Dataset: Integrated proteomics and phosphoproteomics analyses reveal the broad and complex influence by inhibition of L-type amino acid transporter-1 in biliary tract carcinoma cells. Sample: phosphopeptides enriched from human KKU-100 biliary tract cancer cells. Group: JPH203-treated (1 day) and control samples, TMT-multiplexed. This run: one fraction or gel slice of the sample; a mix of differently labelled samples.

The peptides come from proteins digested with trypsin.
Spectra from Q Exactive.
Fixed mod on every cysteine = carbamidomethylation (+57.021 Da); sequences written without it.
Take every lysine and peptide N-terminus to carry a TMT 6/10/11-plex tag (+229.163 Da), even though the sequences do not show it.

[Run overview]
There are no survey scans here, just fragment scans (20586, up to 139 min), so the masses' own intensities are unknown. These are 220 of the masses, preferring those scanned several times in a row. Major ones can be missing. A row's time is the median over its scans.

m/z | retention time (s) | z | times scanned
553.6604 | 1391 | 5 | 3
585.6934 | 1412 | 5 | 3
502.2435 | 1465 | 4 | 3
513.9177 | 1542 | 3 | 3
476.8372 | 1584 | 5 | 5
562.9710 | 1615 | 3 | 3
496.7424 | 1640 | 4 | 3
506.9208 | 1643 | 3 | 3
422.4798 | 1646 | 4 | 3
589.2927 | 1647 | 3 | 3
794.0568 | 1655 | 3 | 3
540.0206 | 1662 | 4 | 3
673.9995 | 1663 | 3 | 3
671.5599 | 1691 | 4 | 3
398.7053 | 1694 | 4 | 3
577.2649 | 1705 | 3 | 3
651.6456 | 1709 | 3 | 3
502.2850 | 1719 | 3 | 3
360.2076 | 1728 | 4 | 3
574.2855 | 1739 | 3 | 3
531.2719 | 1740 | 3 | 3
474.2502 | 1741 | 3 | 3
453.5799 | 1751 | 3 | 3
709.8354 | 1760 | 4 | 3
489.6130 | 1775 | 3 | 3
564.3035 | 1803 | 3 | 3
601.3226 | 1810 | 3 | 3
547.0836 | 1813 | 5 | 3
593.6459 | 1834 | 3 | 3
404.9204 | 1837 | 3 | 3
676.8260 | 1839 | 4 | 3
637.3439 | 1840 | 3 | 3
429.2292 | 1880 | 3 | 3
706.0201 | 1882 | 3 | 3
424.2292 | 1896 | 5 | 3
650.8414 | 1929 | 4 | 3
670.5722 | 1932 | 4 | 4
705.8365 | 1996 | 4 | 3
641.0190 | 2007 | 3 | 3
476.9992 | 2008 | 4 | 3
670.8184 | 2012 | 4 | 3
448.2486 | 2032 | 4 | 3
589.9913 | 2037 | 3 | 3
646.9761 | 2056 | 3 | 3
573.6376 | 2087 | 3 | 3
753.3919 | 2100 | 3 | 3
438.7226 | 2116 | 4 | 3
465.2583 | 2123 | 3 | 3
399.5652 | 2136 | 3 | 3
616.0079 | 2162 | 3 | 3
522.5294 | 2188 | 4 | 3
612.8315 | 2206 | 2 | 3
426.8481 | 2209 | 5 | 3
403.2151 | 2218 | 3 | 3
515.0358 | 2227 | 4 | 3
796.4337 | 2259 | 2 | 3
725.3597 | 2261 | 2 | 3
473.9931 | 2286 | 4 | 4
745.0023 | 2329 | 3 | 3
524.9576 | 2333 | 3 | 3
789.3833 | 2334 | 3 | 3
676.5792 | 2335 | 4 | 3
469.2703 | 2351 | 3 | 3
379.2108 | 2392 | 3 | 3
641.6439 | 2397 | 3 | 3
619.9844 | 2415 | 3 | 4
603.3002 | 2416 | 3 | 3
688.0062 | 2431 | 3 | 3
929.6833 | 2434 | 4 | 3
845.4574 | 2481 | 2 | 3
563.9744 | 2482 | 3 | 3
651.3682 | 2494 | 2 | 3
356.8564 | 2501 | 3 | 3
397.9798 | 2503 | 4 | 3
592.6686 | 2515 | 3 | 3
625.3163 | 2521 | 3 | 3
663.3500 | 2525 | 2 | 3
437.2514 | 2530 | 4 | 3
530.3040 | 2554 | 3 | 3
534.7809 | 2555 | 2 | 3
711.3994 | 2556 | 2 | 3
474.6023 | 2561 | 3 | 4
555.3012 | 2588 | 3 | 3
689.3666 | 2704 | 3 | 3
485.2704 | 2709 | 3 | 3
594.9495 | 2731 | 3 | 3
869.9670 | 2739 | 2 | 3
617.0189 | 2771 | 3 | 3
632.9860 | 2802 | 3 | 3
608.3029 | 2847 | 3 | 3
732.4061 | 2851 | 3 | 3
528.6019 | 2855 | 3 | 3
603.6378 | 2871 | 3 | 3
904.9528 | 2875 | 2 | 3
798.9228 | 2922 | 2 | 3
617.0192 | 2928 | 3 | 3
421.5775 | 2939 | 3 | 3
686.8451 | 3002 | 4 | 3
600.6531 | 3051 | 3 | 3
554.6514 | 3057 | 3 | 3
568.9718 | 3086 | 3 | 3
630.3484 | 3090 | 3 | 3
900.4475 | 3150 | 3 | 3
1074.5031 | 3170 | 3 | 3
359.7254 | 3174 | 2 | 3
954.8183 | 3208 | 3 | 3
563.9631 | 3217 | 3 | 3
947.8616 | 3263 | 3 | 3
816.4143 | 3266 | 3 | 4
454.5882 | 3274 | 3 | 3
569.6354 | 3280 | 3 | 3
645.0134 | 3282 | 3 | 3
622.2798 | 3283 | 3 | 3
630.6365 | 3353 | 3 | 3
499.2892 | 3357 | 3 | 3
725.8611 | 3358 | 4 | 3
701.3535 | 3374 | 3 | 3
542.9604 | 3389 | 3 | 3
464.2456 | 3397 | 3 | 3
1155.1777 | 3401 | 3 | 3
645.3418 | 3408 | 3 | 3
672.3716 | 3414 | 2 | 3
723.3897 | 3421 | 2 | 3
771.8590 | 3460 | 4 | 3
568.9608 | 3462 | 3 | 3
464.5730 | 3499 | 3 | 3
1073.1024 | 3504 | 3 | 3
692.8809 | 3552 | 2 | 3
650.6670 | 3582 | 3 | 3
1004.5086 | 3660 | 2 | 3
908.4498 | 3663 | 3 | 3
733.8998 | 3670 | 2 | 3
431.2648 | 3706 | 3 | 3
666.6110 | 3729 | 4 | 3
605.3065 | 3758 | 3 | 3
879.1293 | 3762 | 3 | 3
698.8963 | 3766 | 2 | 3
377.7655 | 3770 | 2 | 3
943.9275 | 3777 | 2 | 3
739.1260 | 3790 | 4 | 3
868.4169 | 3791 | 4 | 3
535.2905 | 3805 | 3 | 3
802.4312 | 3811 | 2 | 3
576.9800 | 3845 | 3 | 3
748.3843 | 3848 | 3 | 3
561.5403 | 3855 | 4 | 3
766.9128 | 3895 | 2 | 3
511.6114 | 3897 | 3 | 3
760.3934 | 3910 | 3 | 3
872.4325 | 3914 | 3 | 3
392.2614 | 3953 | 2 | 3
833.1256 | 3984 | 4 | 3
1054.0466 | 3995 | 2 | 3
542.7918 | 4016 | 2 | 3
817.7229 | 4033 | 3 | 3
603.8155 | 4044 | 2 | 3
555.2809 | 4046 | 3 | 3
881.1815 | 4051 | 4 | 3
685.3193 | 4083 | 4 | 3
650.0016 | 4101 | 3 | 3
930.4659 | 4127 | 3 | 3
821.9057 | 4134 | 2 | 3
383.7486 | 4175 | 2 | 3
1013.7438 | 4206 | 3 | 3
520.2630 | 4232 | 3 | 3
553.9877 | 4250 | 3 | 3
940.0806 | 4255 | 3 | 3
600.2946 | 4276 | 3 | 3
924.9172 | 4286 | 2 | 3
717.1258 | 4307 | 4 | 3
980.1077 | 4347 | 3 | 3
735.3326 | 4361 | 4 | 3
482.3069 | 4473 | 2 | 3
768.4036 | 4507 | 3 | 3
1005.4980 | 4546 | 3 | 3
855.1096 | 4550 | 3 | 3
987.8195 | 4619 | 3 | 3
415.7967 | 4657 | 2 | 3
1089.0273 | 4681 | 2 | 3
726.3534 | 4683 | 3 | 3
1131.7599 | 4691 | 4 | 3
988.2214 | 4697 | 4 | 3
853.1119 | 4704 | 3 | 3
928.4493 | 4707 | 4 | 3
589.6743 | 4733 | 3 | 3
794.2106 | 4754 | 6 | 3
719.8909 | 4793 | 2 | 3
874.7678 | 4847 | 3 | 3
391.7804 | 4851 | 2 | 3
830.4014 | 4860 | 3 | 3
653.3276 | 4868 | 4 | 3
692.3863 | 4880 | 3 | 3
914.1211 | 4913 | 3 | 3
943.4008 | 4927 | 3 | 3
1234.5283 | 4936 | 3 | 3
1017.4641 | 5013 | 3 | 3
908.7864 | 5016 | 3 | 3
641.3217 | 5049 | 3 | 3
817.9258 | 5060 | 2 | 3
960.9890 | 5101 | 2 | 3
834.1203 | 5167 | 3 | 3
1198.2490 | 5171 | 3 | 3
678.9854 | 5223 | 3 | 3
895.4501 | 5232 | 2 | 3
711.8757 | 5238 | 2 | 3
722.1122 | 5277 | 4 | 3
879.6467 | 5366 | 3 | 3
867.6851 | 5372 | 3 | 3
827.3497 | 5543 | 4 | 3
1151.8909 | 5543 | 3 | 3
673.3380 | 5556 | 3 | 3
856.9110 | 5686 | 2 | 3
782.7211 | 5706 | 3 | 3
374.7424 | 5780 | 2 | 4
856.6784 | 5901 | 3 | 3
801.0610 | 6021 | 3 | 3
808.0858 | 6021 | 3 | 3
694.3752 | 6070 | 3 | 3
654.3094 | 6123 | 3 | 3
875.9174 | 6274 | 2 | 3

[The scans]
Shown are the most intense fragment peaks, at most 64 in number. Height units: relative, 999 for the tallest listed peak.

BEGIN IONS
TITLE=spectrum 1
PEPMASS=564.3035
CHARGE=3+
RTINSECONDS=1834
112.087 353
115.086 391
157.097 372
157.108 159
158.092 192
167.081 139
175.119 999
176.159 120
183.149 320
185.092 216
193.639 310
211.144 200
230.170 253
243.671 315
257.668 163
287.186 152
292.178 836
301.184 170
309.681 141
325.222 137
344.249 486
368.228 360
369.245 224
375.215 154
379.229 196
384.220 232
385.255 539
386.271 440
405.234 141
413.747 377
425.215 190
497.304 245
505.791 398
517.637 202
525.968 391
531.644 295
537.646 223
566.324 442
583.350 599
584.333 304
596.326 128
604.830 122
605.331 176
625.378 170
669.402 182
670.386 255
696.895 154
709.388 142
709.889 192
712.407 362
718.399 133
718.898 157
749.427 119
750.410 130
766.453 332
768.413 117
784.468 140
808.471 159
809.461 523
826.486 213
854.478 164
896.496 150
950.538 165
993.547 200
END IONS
Annotated peaks: 175.119 y1 +R; 385.255 y3 +PI; 826.486 y7; 413.747 y7^2+; 505.791 y9^2+ +PS; 386.271 b1 +R; 193.639 b1^2+; 257.668 b2^2+ +Q; 157.108 y1-18; 158.092 y1-17; 368.228 y3-17; 625.378 y5-17; 712.407 y6-17; 808.471 y7-18; 809.461 y7-17; 405.234 y7-17^2+; 896.496 y8-17; 993.547 y9-17; 497.304 b2-17; 583.350 b3-98; 292.178 b3-98^2+; 384.220 b5-98^2+; 531.644 p-98^3+; 157.097 PS-28 internal; 167.081 PS-18 internal; 183.149 PI-28 internal; 185.092 PS internal; 211.144 PI internal; 112.087 immonium R-17; 230.170 intact tag
Sequence: RQS[Phospho]PSPSTRPIR
Estimated probability: 95%
Also possible: n/a
From: Serine/arginine repetitive matrix protein 1 (SRRM1, Q8IYB3)

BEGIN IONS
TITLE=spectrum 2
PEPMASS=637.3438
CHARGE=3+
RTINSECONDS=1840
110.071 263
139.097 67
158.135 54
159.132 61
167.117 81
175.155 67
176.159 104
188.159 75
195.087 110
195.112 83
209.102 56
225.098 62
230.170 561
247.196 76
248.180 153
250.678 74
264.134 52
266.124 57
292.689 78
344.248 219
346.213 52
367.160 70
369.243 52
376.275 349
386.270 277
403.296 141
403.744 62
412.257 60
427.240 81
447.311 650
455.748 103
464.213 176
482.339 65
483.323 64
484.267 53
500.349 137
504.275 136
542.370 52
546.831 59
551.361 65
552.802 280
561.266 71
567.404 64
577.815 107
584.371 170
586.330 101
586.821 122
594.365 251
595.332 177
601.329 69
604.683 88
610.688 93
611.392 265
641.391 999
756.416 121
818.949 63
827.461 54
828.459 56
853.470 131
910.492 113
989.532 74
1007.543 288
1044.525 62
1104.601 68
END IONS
Annotated peaks: 376.275 y1 +K; 447.311 y2 +A; 584.371 y3 +H; 292.689 y3^2+; 641.391 y4 +G; 756.416 y5 +D; 853.470 y6 +P; 427.240 y6^2+; 910.492 y7 +G; 455.748 y7^2+; 1007.543 y8 +P; 504.275 y8^2+; 1104.601 y9 +P; 552.802 y9^2+; 601.329 y10^2+ +P; 386.270 b1 +R; 542.370 b2 +R; 989.532 y8-18; 611.392 b3-98; 586.330 b9-98^2+; 604.683 p-98^3+; 167.117 PP-28 internal; 195.087 GH internal; 195.112 PP internal; 209.102 HA internal; 266.124 GHA internal; 367.160 PGPD internal; 464.213 PPGPD internal; 561.266 PPPGPD internal; 110.071 immonium H; 230.170 intact tag
Sequence: RRS[Phospho]PPPGPDGHAK
Estimated probability: 99%
Also possible: n/a
From: tRNA (guanine-N(7)-)-methyltransferase non-catalytic subunit WDR4 (WDR4, P57081)

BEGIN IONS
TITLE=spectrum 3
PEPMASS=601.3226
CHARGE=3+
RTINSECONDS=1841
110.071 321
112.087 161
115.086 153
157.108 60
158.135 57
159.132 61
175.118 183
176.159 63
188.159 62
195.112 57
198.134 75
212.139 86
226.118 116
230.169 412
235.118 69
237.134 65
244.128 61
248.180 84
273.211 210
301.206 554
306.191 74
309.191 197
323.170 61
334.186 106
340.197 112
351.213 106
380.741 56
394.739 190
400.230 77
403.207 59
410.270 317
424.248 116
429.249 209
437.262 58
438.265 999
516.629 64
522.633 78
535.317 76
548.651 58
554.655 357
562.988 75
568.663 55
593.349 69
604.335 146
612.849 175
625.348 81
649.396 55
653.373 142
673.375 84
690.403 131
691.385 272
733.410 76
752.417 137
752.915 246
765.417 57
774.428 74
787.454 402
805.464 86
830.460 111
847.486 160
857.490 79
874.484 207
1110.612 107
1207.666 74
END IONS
Annotated peaks: 175.118 y1 +R; 400.230 y3 +PQ; 847.486 y7; 424.248 y7^2+; 301.206 b1 +A; 438.265 b2 +H; 535.317 b3 +P; 394.739 b5^2+ +PR; 157.108 y1-18; 733.410 y6-17; 830.460 y7-17; 857.490 b6-98; 429.249 b6-98^2+; 273.211 a1; 410.270 a2; 568.663 p-98^3+; 195.112 PP internal; 226.118 PQ internal; 235.118 HP internal; 351.213 PPR internal; 673.375 PPPRPQ internal; 110.071 immonium H; 112.087 immonium R-17; 230.169 intact tag
Sequence: AHPPRS[Phospho]PPPRPQR
Estimated probability: 99%
Also possible: n/a
From: Leucine-rich repeat and fibronectin type-III domain-containing protein 4 (LRFN4, Q6PJG9)

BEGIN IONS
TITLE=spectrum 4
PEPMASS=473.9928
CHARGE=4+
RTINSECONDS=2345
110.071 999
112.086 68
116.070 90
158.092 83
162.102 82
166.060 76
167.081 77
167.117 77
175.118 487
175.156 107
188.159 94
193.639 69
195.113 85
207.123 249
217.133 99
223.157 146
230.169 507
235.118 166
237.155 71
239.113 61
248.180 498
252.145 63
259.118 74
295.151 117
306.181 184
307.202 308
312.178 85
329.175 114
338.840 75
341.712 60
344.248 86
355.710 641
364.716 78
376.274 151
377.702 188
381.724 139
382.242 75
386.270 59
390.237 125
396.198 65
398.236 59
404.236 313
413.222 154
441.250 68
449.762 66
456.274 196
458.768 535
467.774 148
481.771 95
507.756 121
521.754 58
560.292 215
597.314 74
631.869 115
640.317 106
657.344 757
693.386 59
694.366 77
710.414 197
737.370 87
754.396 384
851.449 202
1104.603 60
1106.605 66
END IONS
Annotated peaks: 175.118 y1 +R; 312.178 y2 +H; 413.222 y3 +T; 560.292 y4 +F; 657.344 y5 +P; 329.175 y5^2+; 754.396 y6 +P; 377.702 y6^2+; 851.449 y7 +P; 386.270 b1 +R; 193.639 b1^2+; 237.155 b2^2+ +S; 521.754 b7^2+; 158.092 y1-17; 295.151 y2-17; 396.198 y3-17; 640.317 y5-17; 737.370 y6-17; 456.274 b2-17; 710.414 b5-98; 355.710 b5-98^2+; 404.236 b6-98^2+; 167.117 PP-28 internal; 195.113 PP internal; 207.123 PH-28 internal; 235.118 PH internal; 239.113 TH internal; 110.071 immonium H; 112.086 immonium R-17; 230.169 intact tag
Sequence: RSPAS[Phospho]PHPPPFTHR
Estimated probability: 98%
Also possible: n/a
From: Cytoplasmic polyadenylation element-binding protein 4 (CPEB4, Q17RY0)

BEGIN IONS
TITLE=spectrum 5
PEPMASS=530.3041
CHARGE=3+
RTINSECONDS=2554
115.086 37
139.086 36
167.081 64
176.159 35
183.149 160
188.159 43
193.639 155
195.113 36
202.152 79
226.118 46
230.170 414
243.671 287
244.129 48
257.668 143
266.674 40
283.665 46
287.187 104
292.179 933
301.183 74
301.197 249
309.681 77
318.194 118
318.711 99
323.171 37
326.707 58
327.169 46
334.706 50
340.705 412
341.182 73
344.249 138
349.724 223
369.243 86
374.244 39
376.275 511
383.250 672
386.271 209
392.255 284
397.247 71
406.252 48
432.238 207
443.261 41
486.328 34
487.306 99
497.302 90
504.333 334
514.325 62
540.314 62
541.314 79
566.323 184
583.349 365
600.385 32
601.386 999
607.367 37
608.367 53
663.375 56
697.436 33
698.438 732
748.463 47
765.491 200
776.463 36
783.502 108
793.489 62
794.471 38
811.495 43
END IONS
Annotated peaks: 376.275 y1 +K; 504.333 y2 +Q; 601.386 y3 +P; 301.197 y3^2+; 698.438 y4 +P; 349.724 y4^2+; 386.271 b1 +R; 193.639 b1^2+; 514.325 b2 +Q; 257.668 b2^2+; 487.306 y2-17; 497.302 b2-17; 583.349 b3-98; 292.179 b3-98^2+; 340.705 b4-98^2+; 793.489 b5-98; 397.247 b5-98^2+; 195.113 PP internal; 226.118 PQ internal; 323.171 PPQ internal; 230.170 intact tag
Sequence: RQS[Phospho]PLPPQK
Estimated probability: 99%
Also possible: n/a
From: Protein SET (SET, Q01105)

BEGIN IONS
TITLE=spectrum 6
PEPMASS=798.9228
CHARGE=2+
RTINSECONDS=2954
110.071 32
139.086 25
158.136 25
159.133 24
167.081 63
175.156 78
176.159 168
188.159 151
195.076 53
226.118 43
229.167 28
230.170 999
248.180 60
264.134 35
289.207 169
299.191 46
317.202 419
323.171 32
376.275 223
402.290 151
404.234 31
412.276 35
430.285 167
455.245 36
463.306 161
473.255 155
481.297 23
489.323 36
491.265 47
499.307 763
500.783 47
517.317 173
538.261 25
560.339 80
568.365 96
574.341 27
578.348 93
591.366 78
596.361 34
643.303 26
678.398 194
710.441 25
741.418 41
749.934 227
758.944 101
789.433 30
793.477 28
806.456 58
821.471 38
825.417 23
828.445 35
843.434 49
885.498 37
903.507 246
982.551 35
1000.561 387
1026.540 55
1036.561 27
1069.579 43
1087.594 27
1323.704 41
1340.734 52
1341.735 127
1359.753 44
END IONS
Annotated peaks: 376.275 y1 +K; 463.306 y2 +S; 591.366 y3 +Q; 678.398 y4 +S; 806.456 y5 +Q; 903.507 y6 +P; 1000.561 y7 +P; 500.783 y7^2+; 317.202 b1 +S; 430.285 b2 +L; 574.341 y3-17; 789.433 y5-17; 885.498 y6-18; 982.551 y7-18; 1069.579 y8-98; 412.276 b2-18; 499.307 b3-98; 596.361 b4-98; 821.471 b6-98; 1036.561 b8-98; 289.207 a1; 402.290 a2; 749.934 p-98^2+; 226.118 PQ internal; 323.171 PPQ internal; 538.261 PPQSQ internal; 230.170 intact tag
Sequence: SLS[Phospho]PPQSQSK
Estimated probability: 99%
Also possible: n/a
From: BAR/IMD domain-containing adapter protein 2 (BAIAP2, Q9UQB8)

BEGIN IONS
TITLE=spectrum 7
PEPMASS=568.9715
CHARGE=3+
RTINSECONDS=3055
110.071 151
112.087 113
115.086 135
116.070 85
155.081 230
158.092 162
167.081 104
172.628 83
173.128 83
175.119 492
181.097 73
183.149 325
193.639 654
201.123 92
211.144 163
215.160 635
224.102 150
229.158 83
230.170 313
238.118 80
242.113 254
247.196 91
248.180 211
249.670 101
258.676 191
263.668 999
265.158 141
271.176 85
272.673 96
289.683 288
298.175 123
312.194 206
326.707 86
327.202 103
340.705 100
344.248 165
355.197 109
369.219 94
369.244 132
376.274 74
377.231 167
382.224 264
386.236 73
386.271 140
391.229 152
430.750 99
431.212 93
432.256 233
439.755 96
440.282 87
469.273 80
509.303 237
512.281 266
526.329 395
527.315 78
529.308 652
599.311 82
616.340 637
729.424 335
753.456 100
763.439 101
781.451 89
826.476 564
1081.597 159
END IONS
Annotated peaks: 175.119 y1 +R; 432.256 y4 +GSL; 529.308 y5 +P; 265.158 y5^2+; 616.340 y6 +S; 729.424 y7 +L; 826.476 y8 +P; 1081.597 y11 +PGT; 386.271 b1 +R; 193.639 b1^2+; 229.158 b2^2+ +A; 158.092 y1-17; 271.176 y2-17; 512.281 y5-17; 599.311 y6-17; 440.282 b2-17; 526.329 b3-98; 263.668 b3-98^2+; 312.194 b4-98^2+; 340.705 b5-98^2+; 781.451 b6-98; 391.229 b6-98^2+; 431.212 b6-18^2+; 439.755 b7-98^2+; 155.081 PG internal; 173.128 LS-28 internal; 183.149 PL-28 internal; 201.123 LS internal; 211.144 PL internal; 224.102 SPG-18 internal; 242.113 SPG internal; 298.175 PLS internal; 355.197 LSPG internal; 112.087 immonium R-17; 230.170 intact tag
Sequence: RAS[Phospho]PGTPLSPGSLR
Estimated probability: 99%
Also possible: n/a
From: Solute carrier organic anion transporter family member 4A1 (SLCO4A1, Q96BD0)

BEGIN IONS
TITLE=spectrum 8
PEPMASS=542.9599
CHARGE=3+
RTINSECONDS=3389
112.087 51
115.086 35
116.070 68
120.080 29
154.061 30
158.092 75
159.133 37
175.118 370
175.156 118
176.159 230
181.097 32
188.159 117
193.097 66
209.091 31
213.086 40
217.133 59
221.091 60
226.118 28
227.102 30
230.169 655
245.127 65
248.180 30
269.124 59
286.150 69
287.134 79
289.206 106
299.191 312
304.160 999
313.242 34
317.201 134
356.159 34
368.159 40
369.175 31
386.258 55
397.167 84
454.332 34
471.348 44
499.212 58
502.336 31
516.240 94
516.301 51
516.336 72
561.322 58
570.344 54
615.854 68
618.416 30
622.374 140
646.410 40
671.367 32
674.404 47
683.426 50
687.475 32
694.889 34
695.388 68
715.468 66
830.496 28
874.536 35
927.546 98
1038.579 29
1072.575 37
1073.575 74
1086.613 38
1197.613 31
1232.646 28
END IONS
Annotated peaks: 175.118 y1 +R; 304.160 y2 +E; 516.240 y4 +PD; 615.854 y8^2+; 397.167 b1 +S[Phospho]; 158.092 y1-17; 286.150 y2-18; 287.134 y2-17; 499.212 y4-17; 369.175 a1; 570.344 KPD internal; 618.416 FLK internal; 683.426 LKPD internal; 715.468 PFLK internal; 927.546 PFLKPD internal; 112.087 immonium R-17; 120.080 immonium F; 230.169 intact tag
Sequence: S[Phospho]PFLKPDER
Estimated probability: 99%
Also possible: n/a
From: Splicing factor, arginine/serine-rich 19 (SCAF1, Q9H7N4)

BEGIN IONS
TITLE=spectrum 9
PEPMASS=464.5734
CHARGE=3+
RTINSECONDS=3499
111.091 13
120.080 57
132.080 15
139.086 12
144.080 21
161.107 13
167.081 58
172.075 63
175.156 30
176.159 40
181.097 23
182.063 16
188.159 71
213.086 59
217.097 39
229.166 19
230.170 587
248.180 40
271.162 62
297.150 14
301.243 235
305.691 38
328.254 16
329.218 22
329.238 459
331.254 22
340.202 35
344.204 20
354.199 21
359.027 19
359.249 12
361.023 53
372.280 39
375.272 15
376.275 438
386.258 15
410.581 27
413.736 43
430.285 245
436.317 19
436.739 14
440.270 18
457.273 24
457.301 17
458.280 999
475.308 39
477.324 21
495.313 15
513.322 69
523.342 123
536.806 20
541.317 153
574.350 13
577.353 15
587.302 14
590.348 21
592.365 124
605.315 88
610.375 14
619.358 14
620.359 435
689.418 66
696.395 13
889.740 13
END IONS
Annotated peaks: 376.275 y1 +K; 523.342 y2 +F; 329.238 b1 +V; 458.280 b2 +E; 605.315 b3 +M[Oxidation]; 359.249 y1-17; 592.365 y3-98; 689.418 y4-98; 440.270 b2-18; 541.317 b3-64; 587.302 b3-18; 301.243 a1; 430.285 a2; 120.080 immonium F; 230.170 intact tag
Sequence: VEM[Oxidation]PS[Phospho]FK
Estimated probability: 99%
Also possible: n/a
From: Protein AHNAK2 (AHNAK2, Q8IVF2)

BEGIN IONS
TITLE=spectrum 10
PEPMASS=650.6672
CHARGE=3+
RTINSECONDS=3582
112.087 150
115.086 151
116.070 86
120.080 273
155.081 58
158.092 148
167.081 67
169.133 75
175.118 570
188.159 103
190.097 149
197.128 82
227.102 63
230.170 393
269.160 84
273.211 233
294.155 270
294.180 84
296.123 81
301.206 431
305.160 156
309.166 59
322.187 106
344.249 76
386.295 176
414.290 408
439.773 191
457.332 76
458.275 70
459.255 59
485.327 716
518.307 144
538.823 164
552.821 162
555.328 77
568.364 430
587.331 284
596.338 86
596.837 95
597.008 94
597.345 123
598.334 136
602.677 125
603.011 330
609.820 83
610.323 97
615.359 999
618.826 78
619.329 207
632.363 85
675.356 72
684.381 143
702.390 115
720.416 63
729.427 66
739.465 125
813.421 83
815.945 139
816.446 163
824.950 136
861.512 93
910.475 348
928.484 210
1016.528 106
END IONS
Annotated peaks: 175.118 y1 +R; 322.187 y2 +F; 518.307 y4 +PV; 615.359 y5 +P; 301.206 b1 +A; 414.290 b2 +L; 485.327 b3 +A; 632.363 b4 +M[Oxidation]; 158.092 y1-17; 305.160 y2-17; 598.334 y5-17; 684.381 y6-98; 813.421 y7-98; 910.475 y8-98; 568.364 b4-64; 619.329 b10-98^2+; 273.211 a1; 386.295 a2; 457.332 a3; 155.081 PG internal; 169.133 PV-28 internal; 197.128 PV internal; 227.102 PE internal; 294.180 PPV internal; 112.087 immonium R-17; 120.080 immonium F; 230.170 intact tag
Sequence: ALAM[Oxidation]PGRPES[Phospho]PPVFR
Estimated probability: 99%
Also possible: n/a
From: KN motif and ankyrin repeat domain-containing protein 2 (KANK2, Q63ZY3)

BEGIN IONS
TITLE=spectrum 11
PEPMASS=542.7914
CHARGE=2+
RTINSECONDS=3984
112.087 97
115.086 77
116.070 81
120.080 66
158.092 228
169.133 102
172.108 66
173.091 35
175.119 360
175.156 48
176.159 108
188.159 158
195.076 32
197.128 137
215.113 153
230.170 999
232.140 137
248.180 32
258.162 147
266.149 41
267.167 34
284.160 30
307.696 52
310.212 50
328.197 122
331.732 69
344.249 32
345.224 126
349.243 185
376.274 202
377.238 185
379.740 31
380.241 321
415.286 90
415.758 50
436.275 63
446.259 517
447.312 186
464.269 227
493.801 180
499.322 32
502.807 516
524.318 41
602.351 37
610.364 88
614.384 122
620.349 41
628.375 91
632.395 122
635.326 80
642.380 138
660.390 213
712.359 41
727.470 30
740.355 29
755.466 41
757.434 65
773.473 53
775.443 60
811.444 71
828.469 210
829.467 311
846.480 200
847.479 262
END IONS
Annotated peaks: 175.119 y1 +R; 232.140 y2 +G; 345.224 y3 +L; 377.238 b1 +F; 740.355 b4 +S[Phospho]PV; 158.092 y1-17; 215.113 y2-17; 328.197 y3-17; 524.318 y5-17; 610.364 y6-98; 446.259 b2-98; 642.380 b4-98; 755.466 b5-98; 349.243 a1; 712.359 a4; 493.801 p-98^2+; 310.212 PVL internal; 112.087 immonium R-17; 120.080 immonium F; 230.170 intact tag
Sequence: FS[Phospho]PVLGR
Estimated probability: 99%
Also possible: n/a
From: Aladin (AAAS, Q9NRG9)

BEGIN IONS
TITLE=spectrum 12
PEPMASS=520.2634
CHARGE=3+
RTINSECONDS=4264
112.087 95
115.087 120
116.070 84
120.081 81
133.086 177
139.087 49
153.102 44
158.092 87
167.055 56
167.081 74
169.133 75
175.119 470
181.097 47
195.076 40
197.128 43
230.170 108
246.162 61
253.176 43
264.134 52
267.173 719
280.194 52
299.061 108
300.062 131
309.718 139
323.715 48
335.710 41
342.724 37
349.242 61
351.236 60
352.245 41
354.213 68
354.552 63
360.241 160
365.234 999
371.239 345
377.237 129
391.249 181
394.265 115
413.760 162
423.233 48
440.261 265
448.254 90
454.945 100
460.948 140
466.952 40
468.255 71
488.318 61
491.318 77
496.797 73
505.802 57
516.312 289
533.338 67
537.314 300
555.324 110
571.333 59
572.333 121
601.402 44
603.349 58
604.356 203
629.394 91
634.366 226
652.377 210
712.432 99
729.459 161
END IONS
Annotated peaks: 175.119 y1 +R; 371.239 y3 +PV; 377.237 b1 +F; 533.338 b2 +R; 267.173 b2^2+; 323.715 b3^2+ +L; 158.092 y1-17; 354.213 y3-17; 440.261 y4-98; 537.314 y5-98; 634.366 y6-98; 516.312 b2-17; 629.394 b3-17; 729.459 b4-98; 365.234 b4-98^2+; 413.760 b5-98^2+; 349.242 a1; 169.133 PV-28 internal; 197.128 PV internal; 112.087 immonium R-17; 120.081 immonium F; 230.170 intact tag
Sequence: FRLT[Phospho]PPS[Phospho]PVR
Estimated probability: 99%
Also possible: n/a
From: Protein phosphatase 1 regulatory subunit 35 (PPP1R35, Q8TAP8)

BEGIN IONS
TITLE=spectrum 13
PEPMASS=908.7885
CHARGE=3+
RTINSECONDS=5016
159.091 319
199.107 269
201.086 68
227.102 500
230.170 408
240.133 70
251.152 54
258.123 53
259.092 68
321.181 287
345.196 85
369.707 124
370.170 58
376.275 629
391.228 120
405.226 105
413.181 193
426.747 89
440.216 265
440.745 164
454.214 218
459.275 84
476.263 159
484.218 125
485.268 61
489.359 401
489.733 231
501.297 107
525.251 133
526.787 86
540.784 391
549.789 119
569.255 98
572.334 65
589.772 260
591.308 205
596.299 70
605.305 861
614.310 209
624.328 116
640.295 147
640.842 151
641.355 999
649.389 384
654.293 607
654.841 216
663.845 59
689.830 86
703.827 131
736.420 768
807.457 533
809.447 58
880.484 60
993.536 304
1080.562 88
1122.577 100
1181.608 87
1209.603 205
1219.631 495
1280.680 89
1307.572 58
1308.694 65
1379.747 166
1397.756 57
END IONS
Annotated peaks: 376.275 y1 +K; 489.359 y2 +L; 649.389 y3 +C; 736.420 y4 +S; 807.457 y5 +A; 993.536 y6 +W; 1122.577 y7 +E; 1219.631 y8 +P; 345.196 b1 +D; 501.297 b2 +R; 251.152 b2^2+; 572.334 b3 +A; 370.170 b4^2+ +S[Phospho]; 454.214 b6^2+ +PA; 489.733 b7^2+ +A; 525.251 b8^2+ +A; 589.772 b9^2+ +E; 1307.572 b10 +E; 654.293 b10^2+; 703.827 b11^2+ +V; 641.355 b4-98; 321.181 b4-98^2+; 369.707 b5-98^2+; 809.447 b6-98; 405.226 b6-98^2+; 880.484 b7-98; 440.745 b7-98^2+; 476.263 b8-98^2+; 1080.562 b9-98; 540.784 b9-98^2+; 1209.603 b10-98; 605.305 b10-98^2+; 654.841 b11-98^2+; 199.107 PE-28 internal; 201.086 AE internal; 227.102 PE internal; 240.133 PAA internal; 258.123 WA internal; 259.092 EE internal; 413.181 PEW internal; 440.216 PAAAE internal; 484.218 PEWA internal; 569.255 PAAAEE internal; 159.091 immonium W; 230.170 intact tag
Sequence: DRAS[Phospho]PAAAEEVVPEWASCLK
Estimated probability: 99%
Also possible: n/a
From: Isoform 2 of Synaptopodin (SYNPO, Q8N3V7-2) (or a close relative)

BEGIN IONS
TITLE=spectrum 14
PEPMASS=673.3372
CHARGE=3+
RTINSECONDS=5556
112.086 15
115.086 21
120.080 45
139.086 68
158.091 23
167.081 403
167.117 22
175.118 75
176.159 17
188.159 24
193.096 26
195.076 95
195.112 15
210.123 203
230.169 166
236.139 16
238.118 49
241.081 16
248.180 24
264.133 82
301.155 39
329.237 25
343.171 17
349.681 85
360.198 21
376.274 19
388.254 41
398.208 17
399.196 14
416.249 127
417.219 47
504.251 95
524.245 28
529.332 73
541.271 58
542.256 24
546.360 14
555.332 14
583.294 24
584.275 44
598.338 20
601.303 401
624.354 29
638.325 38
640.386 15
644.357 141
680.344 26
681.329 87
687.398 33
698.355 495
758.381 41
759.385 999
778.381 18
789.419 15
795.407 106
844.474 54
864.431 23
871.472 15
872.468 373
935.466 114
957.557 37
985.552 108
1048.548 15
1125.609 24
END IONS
Annotated peaks: 175.118 y1 +R; 360.198 y4 +GGA; 417.219 y5 +G; 504.251 y6 +S; 601.303 y7 +P; 301.155 y7^2+; 698.355 y8 +P; 349.681 y8^2+; 795.407 y9 +P; 398.208 y9^2+; 416.249 b1 +W; 529.332 b2 +L; 644.357 b3 +D; 759.385 b4 +D; 872.468 b5 +L; 985.552 b6 +L; 158.091 y1-17; 343.171 y4-17; 583.294 y7-18; 584.275 y7-17; 680.344 y8-18; 681.329 y8-17; 778.381 y9-17; 864.431 y10-98; 935.466 y11-98; 1048.548 y12-98; 1125.609 b8-98; 388.254 a1; 844.474 a5; 957.557 a6; 167.117 PP-28 internal; 195.112 PP internal; 112.086 immonium R-17; 230.169 intact tag
Sequence: WLDDLLAS[Phospho]PPPSGGGAR
Estimated probability: 99%
Also possible: n/a
From: 182 kDa tankyrase-1-binding protein (TNKS1BP1, Q9C0C2)

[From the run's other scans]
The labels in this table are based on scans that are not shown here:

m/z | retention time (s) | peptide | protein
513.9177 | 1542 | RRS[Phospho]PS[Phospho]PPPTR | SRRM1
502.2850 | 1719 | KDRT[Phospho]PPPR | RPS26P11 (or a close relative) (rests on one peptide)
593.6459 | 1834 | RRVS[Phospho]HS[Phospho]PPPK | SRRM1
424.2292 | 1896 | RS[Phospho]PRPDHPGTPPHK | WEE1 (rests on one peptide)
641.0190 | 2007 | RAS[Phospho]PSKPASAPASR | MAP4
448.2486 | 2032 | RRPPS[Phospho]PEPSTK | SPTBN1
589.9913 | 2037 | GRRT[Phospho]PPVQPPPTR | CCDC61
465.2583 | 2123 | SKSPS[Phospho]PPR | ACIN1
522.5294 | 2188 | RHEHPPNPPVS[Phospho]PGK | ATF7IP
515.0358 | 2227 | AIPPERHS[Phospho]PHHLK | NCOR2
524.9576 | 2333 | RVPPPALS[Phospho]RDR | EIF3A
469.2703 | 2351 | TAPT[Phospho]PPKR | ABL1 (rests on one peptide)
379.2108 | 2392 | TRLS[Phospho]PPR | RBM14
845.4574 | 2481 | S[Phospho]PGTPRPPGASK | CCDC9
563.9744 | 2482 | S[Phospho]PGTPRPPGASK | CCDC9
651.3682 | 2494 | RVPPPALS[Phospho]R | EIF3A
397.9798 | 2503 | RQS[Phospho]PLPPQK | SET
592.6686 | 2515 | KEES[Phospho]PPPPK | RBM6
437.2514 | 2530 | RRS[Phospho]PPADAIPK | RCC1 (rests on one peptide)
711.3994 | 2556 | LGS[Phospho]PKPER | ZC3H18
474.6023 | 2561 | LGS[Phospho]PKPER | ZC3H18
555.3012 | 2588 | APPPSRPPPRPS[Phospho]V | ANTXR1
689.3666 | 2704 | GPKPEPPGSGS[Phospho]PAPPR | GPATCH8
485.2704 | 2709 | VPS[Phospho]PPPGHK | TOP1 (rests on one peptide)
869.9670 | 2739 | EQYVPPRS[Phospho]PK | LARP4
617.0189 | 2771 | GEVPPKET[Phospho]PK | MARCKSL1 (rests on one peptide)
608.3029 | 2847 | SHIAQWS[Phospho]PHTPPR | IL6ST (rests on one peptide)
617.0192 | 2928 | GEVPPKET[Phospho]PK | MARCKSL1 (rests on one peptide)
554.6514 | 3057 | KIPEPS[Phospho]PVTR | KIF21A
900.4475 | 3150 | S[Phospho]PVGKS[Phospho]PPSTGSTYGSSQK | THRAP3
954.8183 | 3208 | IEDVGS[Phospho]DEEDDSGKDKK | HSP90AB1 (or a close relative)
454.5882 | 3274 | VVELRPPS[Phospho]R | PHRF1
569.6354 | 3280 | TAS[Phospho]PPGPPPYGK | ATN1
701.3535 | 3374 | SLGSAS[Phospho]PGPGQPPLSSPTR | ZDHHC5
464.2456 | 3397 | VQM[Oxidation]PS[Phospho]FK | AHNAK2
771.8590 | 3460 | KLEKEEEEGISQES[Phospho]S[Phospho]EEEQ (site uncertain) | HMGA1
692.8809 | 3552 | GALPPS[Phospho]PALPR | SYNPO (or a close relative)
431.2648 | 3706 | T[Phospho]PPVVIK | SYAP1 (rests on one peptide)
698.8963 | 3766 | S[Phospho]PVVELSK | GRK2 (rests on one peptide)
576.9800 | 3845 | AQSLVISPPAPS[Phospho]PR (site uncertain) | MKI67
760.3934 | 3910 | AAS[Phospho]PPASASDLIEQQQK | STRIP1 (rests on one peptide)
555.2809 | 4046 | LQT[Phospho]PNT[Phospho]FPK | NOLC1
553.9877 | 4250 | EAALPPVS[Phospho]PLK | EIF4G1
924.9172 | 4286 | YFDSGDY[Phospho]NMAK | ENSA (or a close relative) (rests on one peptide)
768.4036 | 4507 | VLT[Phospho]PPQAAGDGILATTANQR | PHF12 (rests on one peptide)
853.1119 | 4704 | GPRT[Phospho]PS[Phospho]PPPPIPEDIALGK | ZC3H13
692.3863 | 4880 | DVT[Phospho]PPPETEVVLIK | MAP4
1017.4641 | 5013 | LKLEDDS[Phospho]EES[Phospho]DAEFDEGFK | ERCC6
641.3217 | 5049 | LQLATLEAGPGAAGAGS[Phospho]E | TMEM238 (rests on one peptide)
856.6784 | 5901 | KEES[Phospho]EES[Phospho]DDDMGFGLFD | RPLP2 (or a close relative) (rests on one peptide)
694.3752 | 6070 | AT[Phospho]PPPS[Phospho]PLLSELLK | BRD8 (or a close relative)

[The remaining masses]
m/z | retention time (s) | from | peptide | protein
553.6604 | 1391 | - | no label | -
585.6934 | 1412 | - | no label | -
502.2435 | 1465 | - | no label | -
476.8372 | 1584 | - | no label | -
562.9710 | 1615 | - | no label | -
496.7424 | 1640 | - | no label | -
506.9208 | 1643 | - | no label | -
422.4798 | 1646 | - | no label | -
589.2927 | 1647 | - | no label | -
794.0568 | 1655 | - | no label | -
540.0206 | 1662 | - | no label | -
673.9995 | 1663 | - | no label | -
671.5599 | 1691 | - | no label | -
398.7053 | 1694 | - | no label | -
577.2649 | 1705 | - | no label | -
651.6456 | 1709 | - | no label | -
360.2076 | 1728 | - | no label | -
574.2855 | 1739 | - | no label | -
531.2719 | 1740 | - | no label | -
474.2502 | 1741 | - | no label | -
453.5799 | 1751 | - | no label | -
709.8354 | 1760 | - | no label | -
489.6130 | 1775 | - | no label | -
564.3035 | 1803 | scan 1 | RQS[Phospho]PSPSTRPIR | SRRM1
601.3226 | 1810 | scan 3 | AHPPRS[Phospho]PPPRPQR | LRFN4
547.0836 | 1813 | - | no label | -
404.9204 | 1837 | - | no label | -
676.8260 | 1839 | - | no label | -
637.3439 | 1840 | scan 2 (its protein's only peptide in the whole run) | RRS[Phospho]PPPGPDGHAK | WDR4 (rests on one peptide)
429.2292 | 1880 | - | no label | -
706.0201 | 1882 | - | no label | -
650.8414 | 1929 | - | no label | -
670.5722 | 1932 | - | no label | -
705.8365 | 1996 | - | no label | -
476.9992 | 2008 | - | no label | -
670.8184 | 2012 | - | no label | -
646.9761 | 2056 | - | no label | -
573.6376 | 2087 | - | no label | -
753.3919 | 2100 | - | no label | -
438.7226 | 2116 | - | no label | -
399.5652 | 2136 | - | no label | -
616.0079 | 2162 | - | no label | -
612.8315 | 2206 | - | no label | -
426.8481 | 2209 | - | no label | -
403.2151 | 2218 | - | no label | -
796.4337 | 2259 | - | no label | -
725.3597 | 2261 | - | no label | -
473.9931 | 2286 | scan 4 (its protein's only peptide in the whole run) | RSPAS[Phospho]PHPPPFTHR | CPEB4 (rests on one peptide)
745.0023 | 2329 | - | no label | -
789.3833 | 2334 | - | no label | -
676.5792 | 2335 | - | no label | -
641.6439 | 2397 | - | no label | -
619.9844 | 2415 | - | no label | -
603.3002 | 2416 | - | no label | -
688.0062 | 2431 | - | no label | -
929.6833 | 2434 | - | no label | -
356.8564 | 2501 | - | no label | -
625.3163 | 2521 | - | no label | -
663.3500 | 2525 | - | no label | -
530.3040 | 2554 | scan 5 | RQS[Phospho]PLPPQK | SET
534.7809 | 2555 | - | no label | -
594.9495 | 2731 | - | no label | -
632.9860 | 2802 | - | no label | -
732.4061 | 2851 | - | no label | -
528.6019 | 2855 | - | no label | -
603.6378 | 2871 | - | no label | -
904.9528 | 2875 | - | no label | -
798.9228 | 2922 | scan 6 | SLS[Phospho]PPQSQSK | BAIAP2
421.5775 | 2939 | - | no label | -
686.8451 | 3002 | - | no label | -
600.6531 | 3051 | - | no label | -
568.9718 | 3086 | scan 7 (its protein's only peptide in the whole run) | RAS[Phospho]PGTPLSPGSLR | SLCO4A1 (rests on one peptide)
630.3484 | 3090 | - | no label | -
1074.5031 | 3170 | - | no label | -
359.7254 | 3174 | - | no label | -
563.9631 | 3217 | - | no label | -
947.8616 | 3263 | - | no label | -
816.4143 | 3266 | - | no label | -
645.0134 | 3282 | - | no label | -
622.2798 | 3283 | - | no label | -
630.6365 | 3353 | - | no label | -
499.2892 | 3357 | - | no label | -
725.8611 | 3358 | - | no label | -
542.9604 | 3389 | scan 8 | S[Phospho]PFLKPDER | SCAF1
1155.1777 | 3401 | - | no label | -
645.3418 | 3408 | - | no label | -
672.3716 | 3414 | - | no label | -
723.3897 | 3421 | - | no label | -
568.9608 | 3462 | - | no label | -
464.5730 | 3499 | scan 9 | VEM[Oxidation]PS[Phospho]FK | AHNAK2
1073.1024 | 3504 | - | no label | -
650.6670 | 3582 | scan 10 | ALAM[Oxidation]PGRPES[Phospho]PPVFR | KANK2
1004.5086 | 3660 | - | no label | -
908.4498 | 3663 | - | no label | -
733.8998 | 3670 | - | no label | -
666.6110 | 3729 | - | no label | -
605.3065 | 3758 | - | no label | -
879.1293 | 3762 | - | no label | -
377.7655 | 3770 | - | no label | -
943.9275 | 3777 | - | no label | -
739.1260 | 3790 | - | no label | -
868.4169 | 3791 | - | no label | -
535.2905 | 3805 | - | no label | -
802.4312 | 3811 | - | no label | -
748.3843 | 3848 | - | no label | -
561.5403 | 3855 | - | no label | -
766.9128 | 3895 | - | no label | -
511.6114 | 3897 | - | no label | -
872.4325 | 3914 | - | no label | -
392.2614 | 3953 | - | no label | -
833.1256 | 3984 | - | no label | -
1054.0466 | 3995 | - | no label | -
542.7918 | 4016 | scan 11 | FS[Phospho]PVLGR | AAAS
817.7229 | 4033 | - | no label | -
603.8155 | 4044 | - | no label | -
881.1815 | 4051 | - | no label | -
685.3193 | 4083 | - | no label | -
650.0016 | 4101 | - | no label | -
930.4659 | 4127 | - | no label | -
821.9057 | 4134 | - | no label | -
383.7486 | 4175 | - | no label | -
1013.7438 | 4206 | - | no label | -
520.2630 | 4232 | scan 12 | FRLT[Phospho]PPS[Phospho]PVR | PPP1R35
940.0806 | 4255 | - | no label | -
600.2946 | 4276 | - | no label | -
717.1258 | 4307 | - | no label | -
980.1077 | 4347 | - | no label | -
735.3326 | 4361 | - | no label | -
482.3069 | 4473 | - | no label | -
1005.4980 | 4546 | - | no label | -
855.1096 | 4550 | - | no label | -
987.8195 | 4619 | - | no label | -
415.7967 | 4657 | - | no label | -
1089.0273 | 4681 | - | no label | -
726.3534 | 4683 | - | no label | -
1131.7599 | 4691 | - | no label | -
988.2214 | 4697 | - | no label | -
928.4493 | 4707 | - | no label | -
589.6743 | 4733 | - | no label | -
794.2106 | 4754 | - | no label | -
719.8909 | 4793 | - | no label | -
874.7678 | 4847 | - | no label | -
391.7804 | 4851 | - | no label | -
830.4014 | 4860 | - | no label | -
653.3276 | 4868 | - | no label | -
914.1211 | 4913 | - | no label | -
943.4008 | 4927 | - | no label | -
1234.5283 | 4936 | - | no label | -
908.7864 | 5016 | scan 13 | DRAS[Phospho]PAAAEEVVPEWASCLK | SYNPO (or a close relative)
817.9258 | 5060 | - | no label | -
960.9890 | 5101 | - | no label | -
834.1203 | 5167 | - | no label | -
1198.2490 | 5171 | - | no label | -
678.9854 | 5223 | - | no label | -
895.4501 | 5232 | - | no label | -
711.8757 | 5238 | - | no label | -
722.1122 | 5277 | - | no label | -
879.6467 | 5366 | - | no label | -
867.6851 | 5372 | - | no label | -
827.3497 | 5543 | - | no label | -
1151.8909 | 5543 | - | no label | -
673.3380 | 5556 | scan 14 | WLDDLLAS[Phospho]PPPSGGGAR | TNKS1BP1
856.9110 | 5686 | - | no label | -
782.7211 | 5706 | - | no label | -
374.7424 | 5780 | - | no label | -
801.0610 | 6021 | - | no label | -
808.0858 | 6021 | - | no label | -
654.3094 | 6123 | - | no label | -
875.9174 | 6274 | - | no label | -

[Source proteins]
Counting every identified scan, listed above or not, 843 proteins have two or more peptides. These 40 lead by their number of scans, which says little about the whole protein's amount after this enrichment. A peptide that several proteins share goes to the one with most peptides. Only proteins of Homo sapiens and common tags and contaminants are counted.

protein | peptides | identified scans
Serine/arginine repetitive matrix protein 2 (SRRM2, Q9UQ35) | 58 | 189
Serine/arginine repetitive matrix protein 1 (SRRM1, Q8IYB3) | 29 | 99
TP53-binding protein 1 (TP53BP1, Q12888) | 23 | 57
Microtubule-associated protein 4 (MAP4, P27816) | 12 | 56
Proliferation marker protein Ki-67 (MKI67, P46013) | 27 | 50
Bcl-2-associated transcription factor 1 (BCLAF1, Q9NYF8) | 15 | 46
Thyroid hormone receptor-associated protein 3 (THRAP3, Q9Y2W1) | 14 | 44
Nuclear ubiquitous casein and cyclin-dependent kinase substrate 1 (NUCKS1, Q9H1E3) | 11 | 44
Ataxin-2-like protein (ATXN2L, Q8WWM7) | 5 | 43
Treacle protein (TCOF1, Q13428) | 16 | 42
Eukaryotic translation initiation factor 4E-binding protein 1 (EIF4EBP1, Q13541) | 6 | 37
Eukaryotic translation initiation factor 5B (EIF5B, O60841) | 6 | 36
Isoform 2 of Synaptopodin (SYNPO, Q8N3V7-2) | 11 | 34
Zinc finger CCCH domain-containing protein 13 (ZC3H13, Q5T200) | 15 | 33
Neuroblast differentiation-associated protein AHNAK (AHNAK, Q09666) | 17 | 32
Splicing factor, arginine/serine-rich 19 (SCAF1, Q9H7N4) | 6 | 31
Serine/arginine-rich splicing factor 6 (SRSF6, Q13247) | 5 | 29
LIM and calponin homology domains-containing protein 1 (LIMCH1, Q9UPQ0) | 11 | 28
Cyclin-dependent kinase 12 (CDK12, Q9NYV4) | 11 | 28
Keratin, type II cytoskeletal 8 (KRT8, P05787) | 10 | 28
Stathmin (STMN1, P16949) | 5 | 28
High mobility group protein HMG-I/HMG-Y (HMGA1, P17096) | 4 | 28
Protein AHNAK2 (AHNAK2, Q8IVF2) | 14 | 27
182 kDa tankyrase-1-binding protein (TNKS1BP1, Q9C0C2) | 12 | 27
La-related protein 1 (LARP1, Q6PKG0) | 11 | 27
Serrate RNA effector molecule homolog (SRRT, Q9BXP5) | 4 | 27
Calnexin (CANX, P27824) | 4 | 26
Small ribosomal subunit protein eS6 (RPS6, P62753) | 3 | 26
Microtubule-associated protein 1B (MAP1B, P46821) | 11 | 25
Palmitoyltransferase ZDHHC5 (ZDHHC5, Q9C0B5) | 10 | 25
Plectin (PLEC, Q15149) | 11 | 24
E3 SUMO-protein ligase RanBP2 (RANBP2, P49792) | 9 | 24
Prelamin-A/C (LMNA, P02545) | 9 | 24
AF4/FMR2 family member 4 (AFF4, Q9UHB7) | 9 | 24
La-related protein 4 (LARP4, Q71RC2) | 4 | 24
Nuclear receptor corepressor 2 (NCOR2, Q9Y618) | 10 | 23
Protein SET (SET, Q01105) | 2 | 23
A-kinase anchor protein 13 (AKAP13, Q12802) | 13 | 22
Ribosomal L1 domain-containing protein 1 (RSL1D1, O76021) | 7 | 22
Chromosome alignment-maintaining phosphoprotein 1 (CHAMP1, Q96JM3) | 11 | 21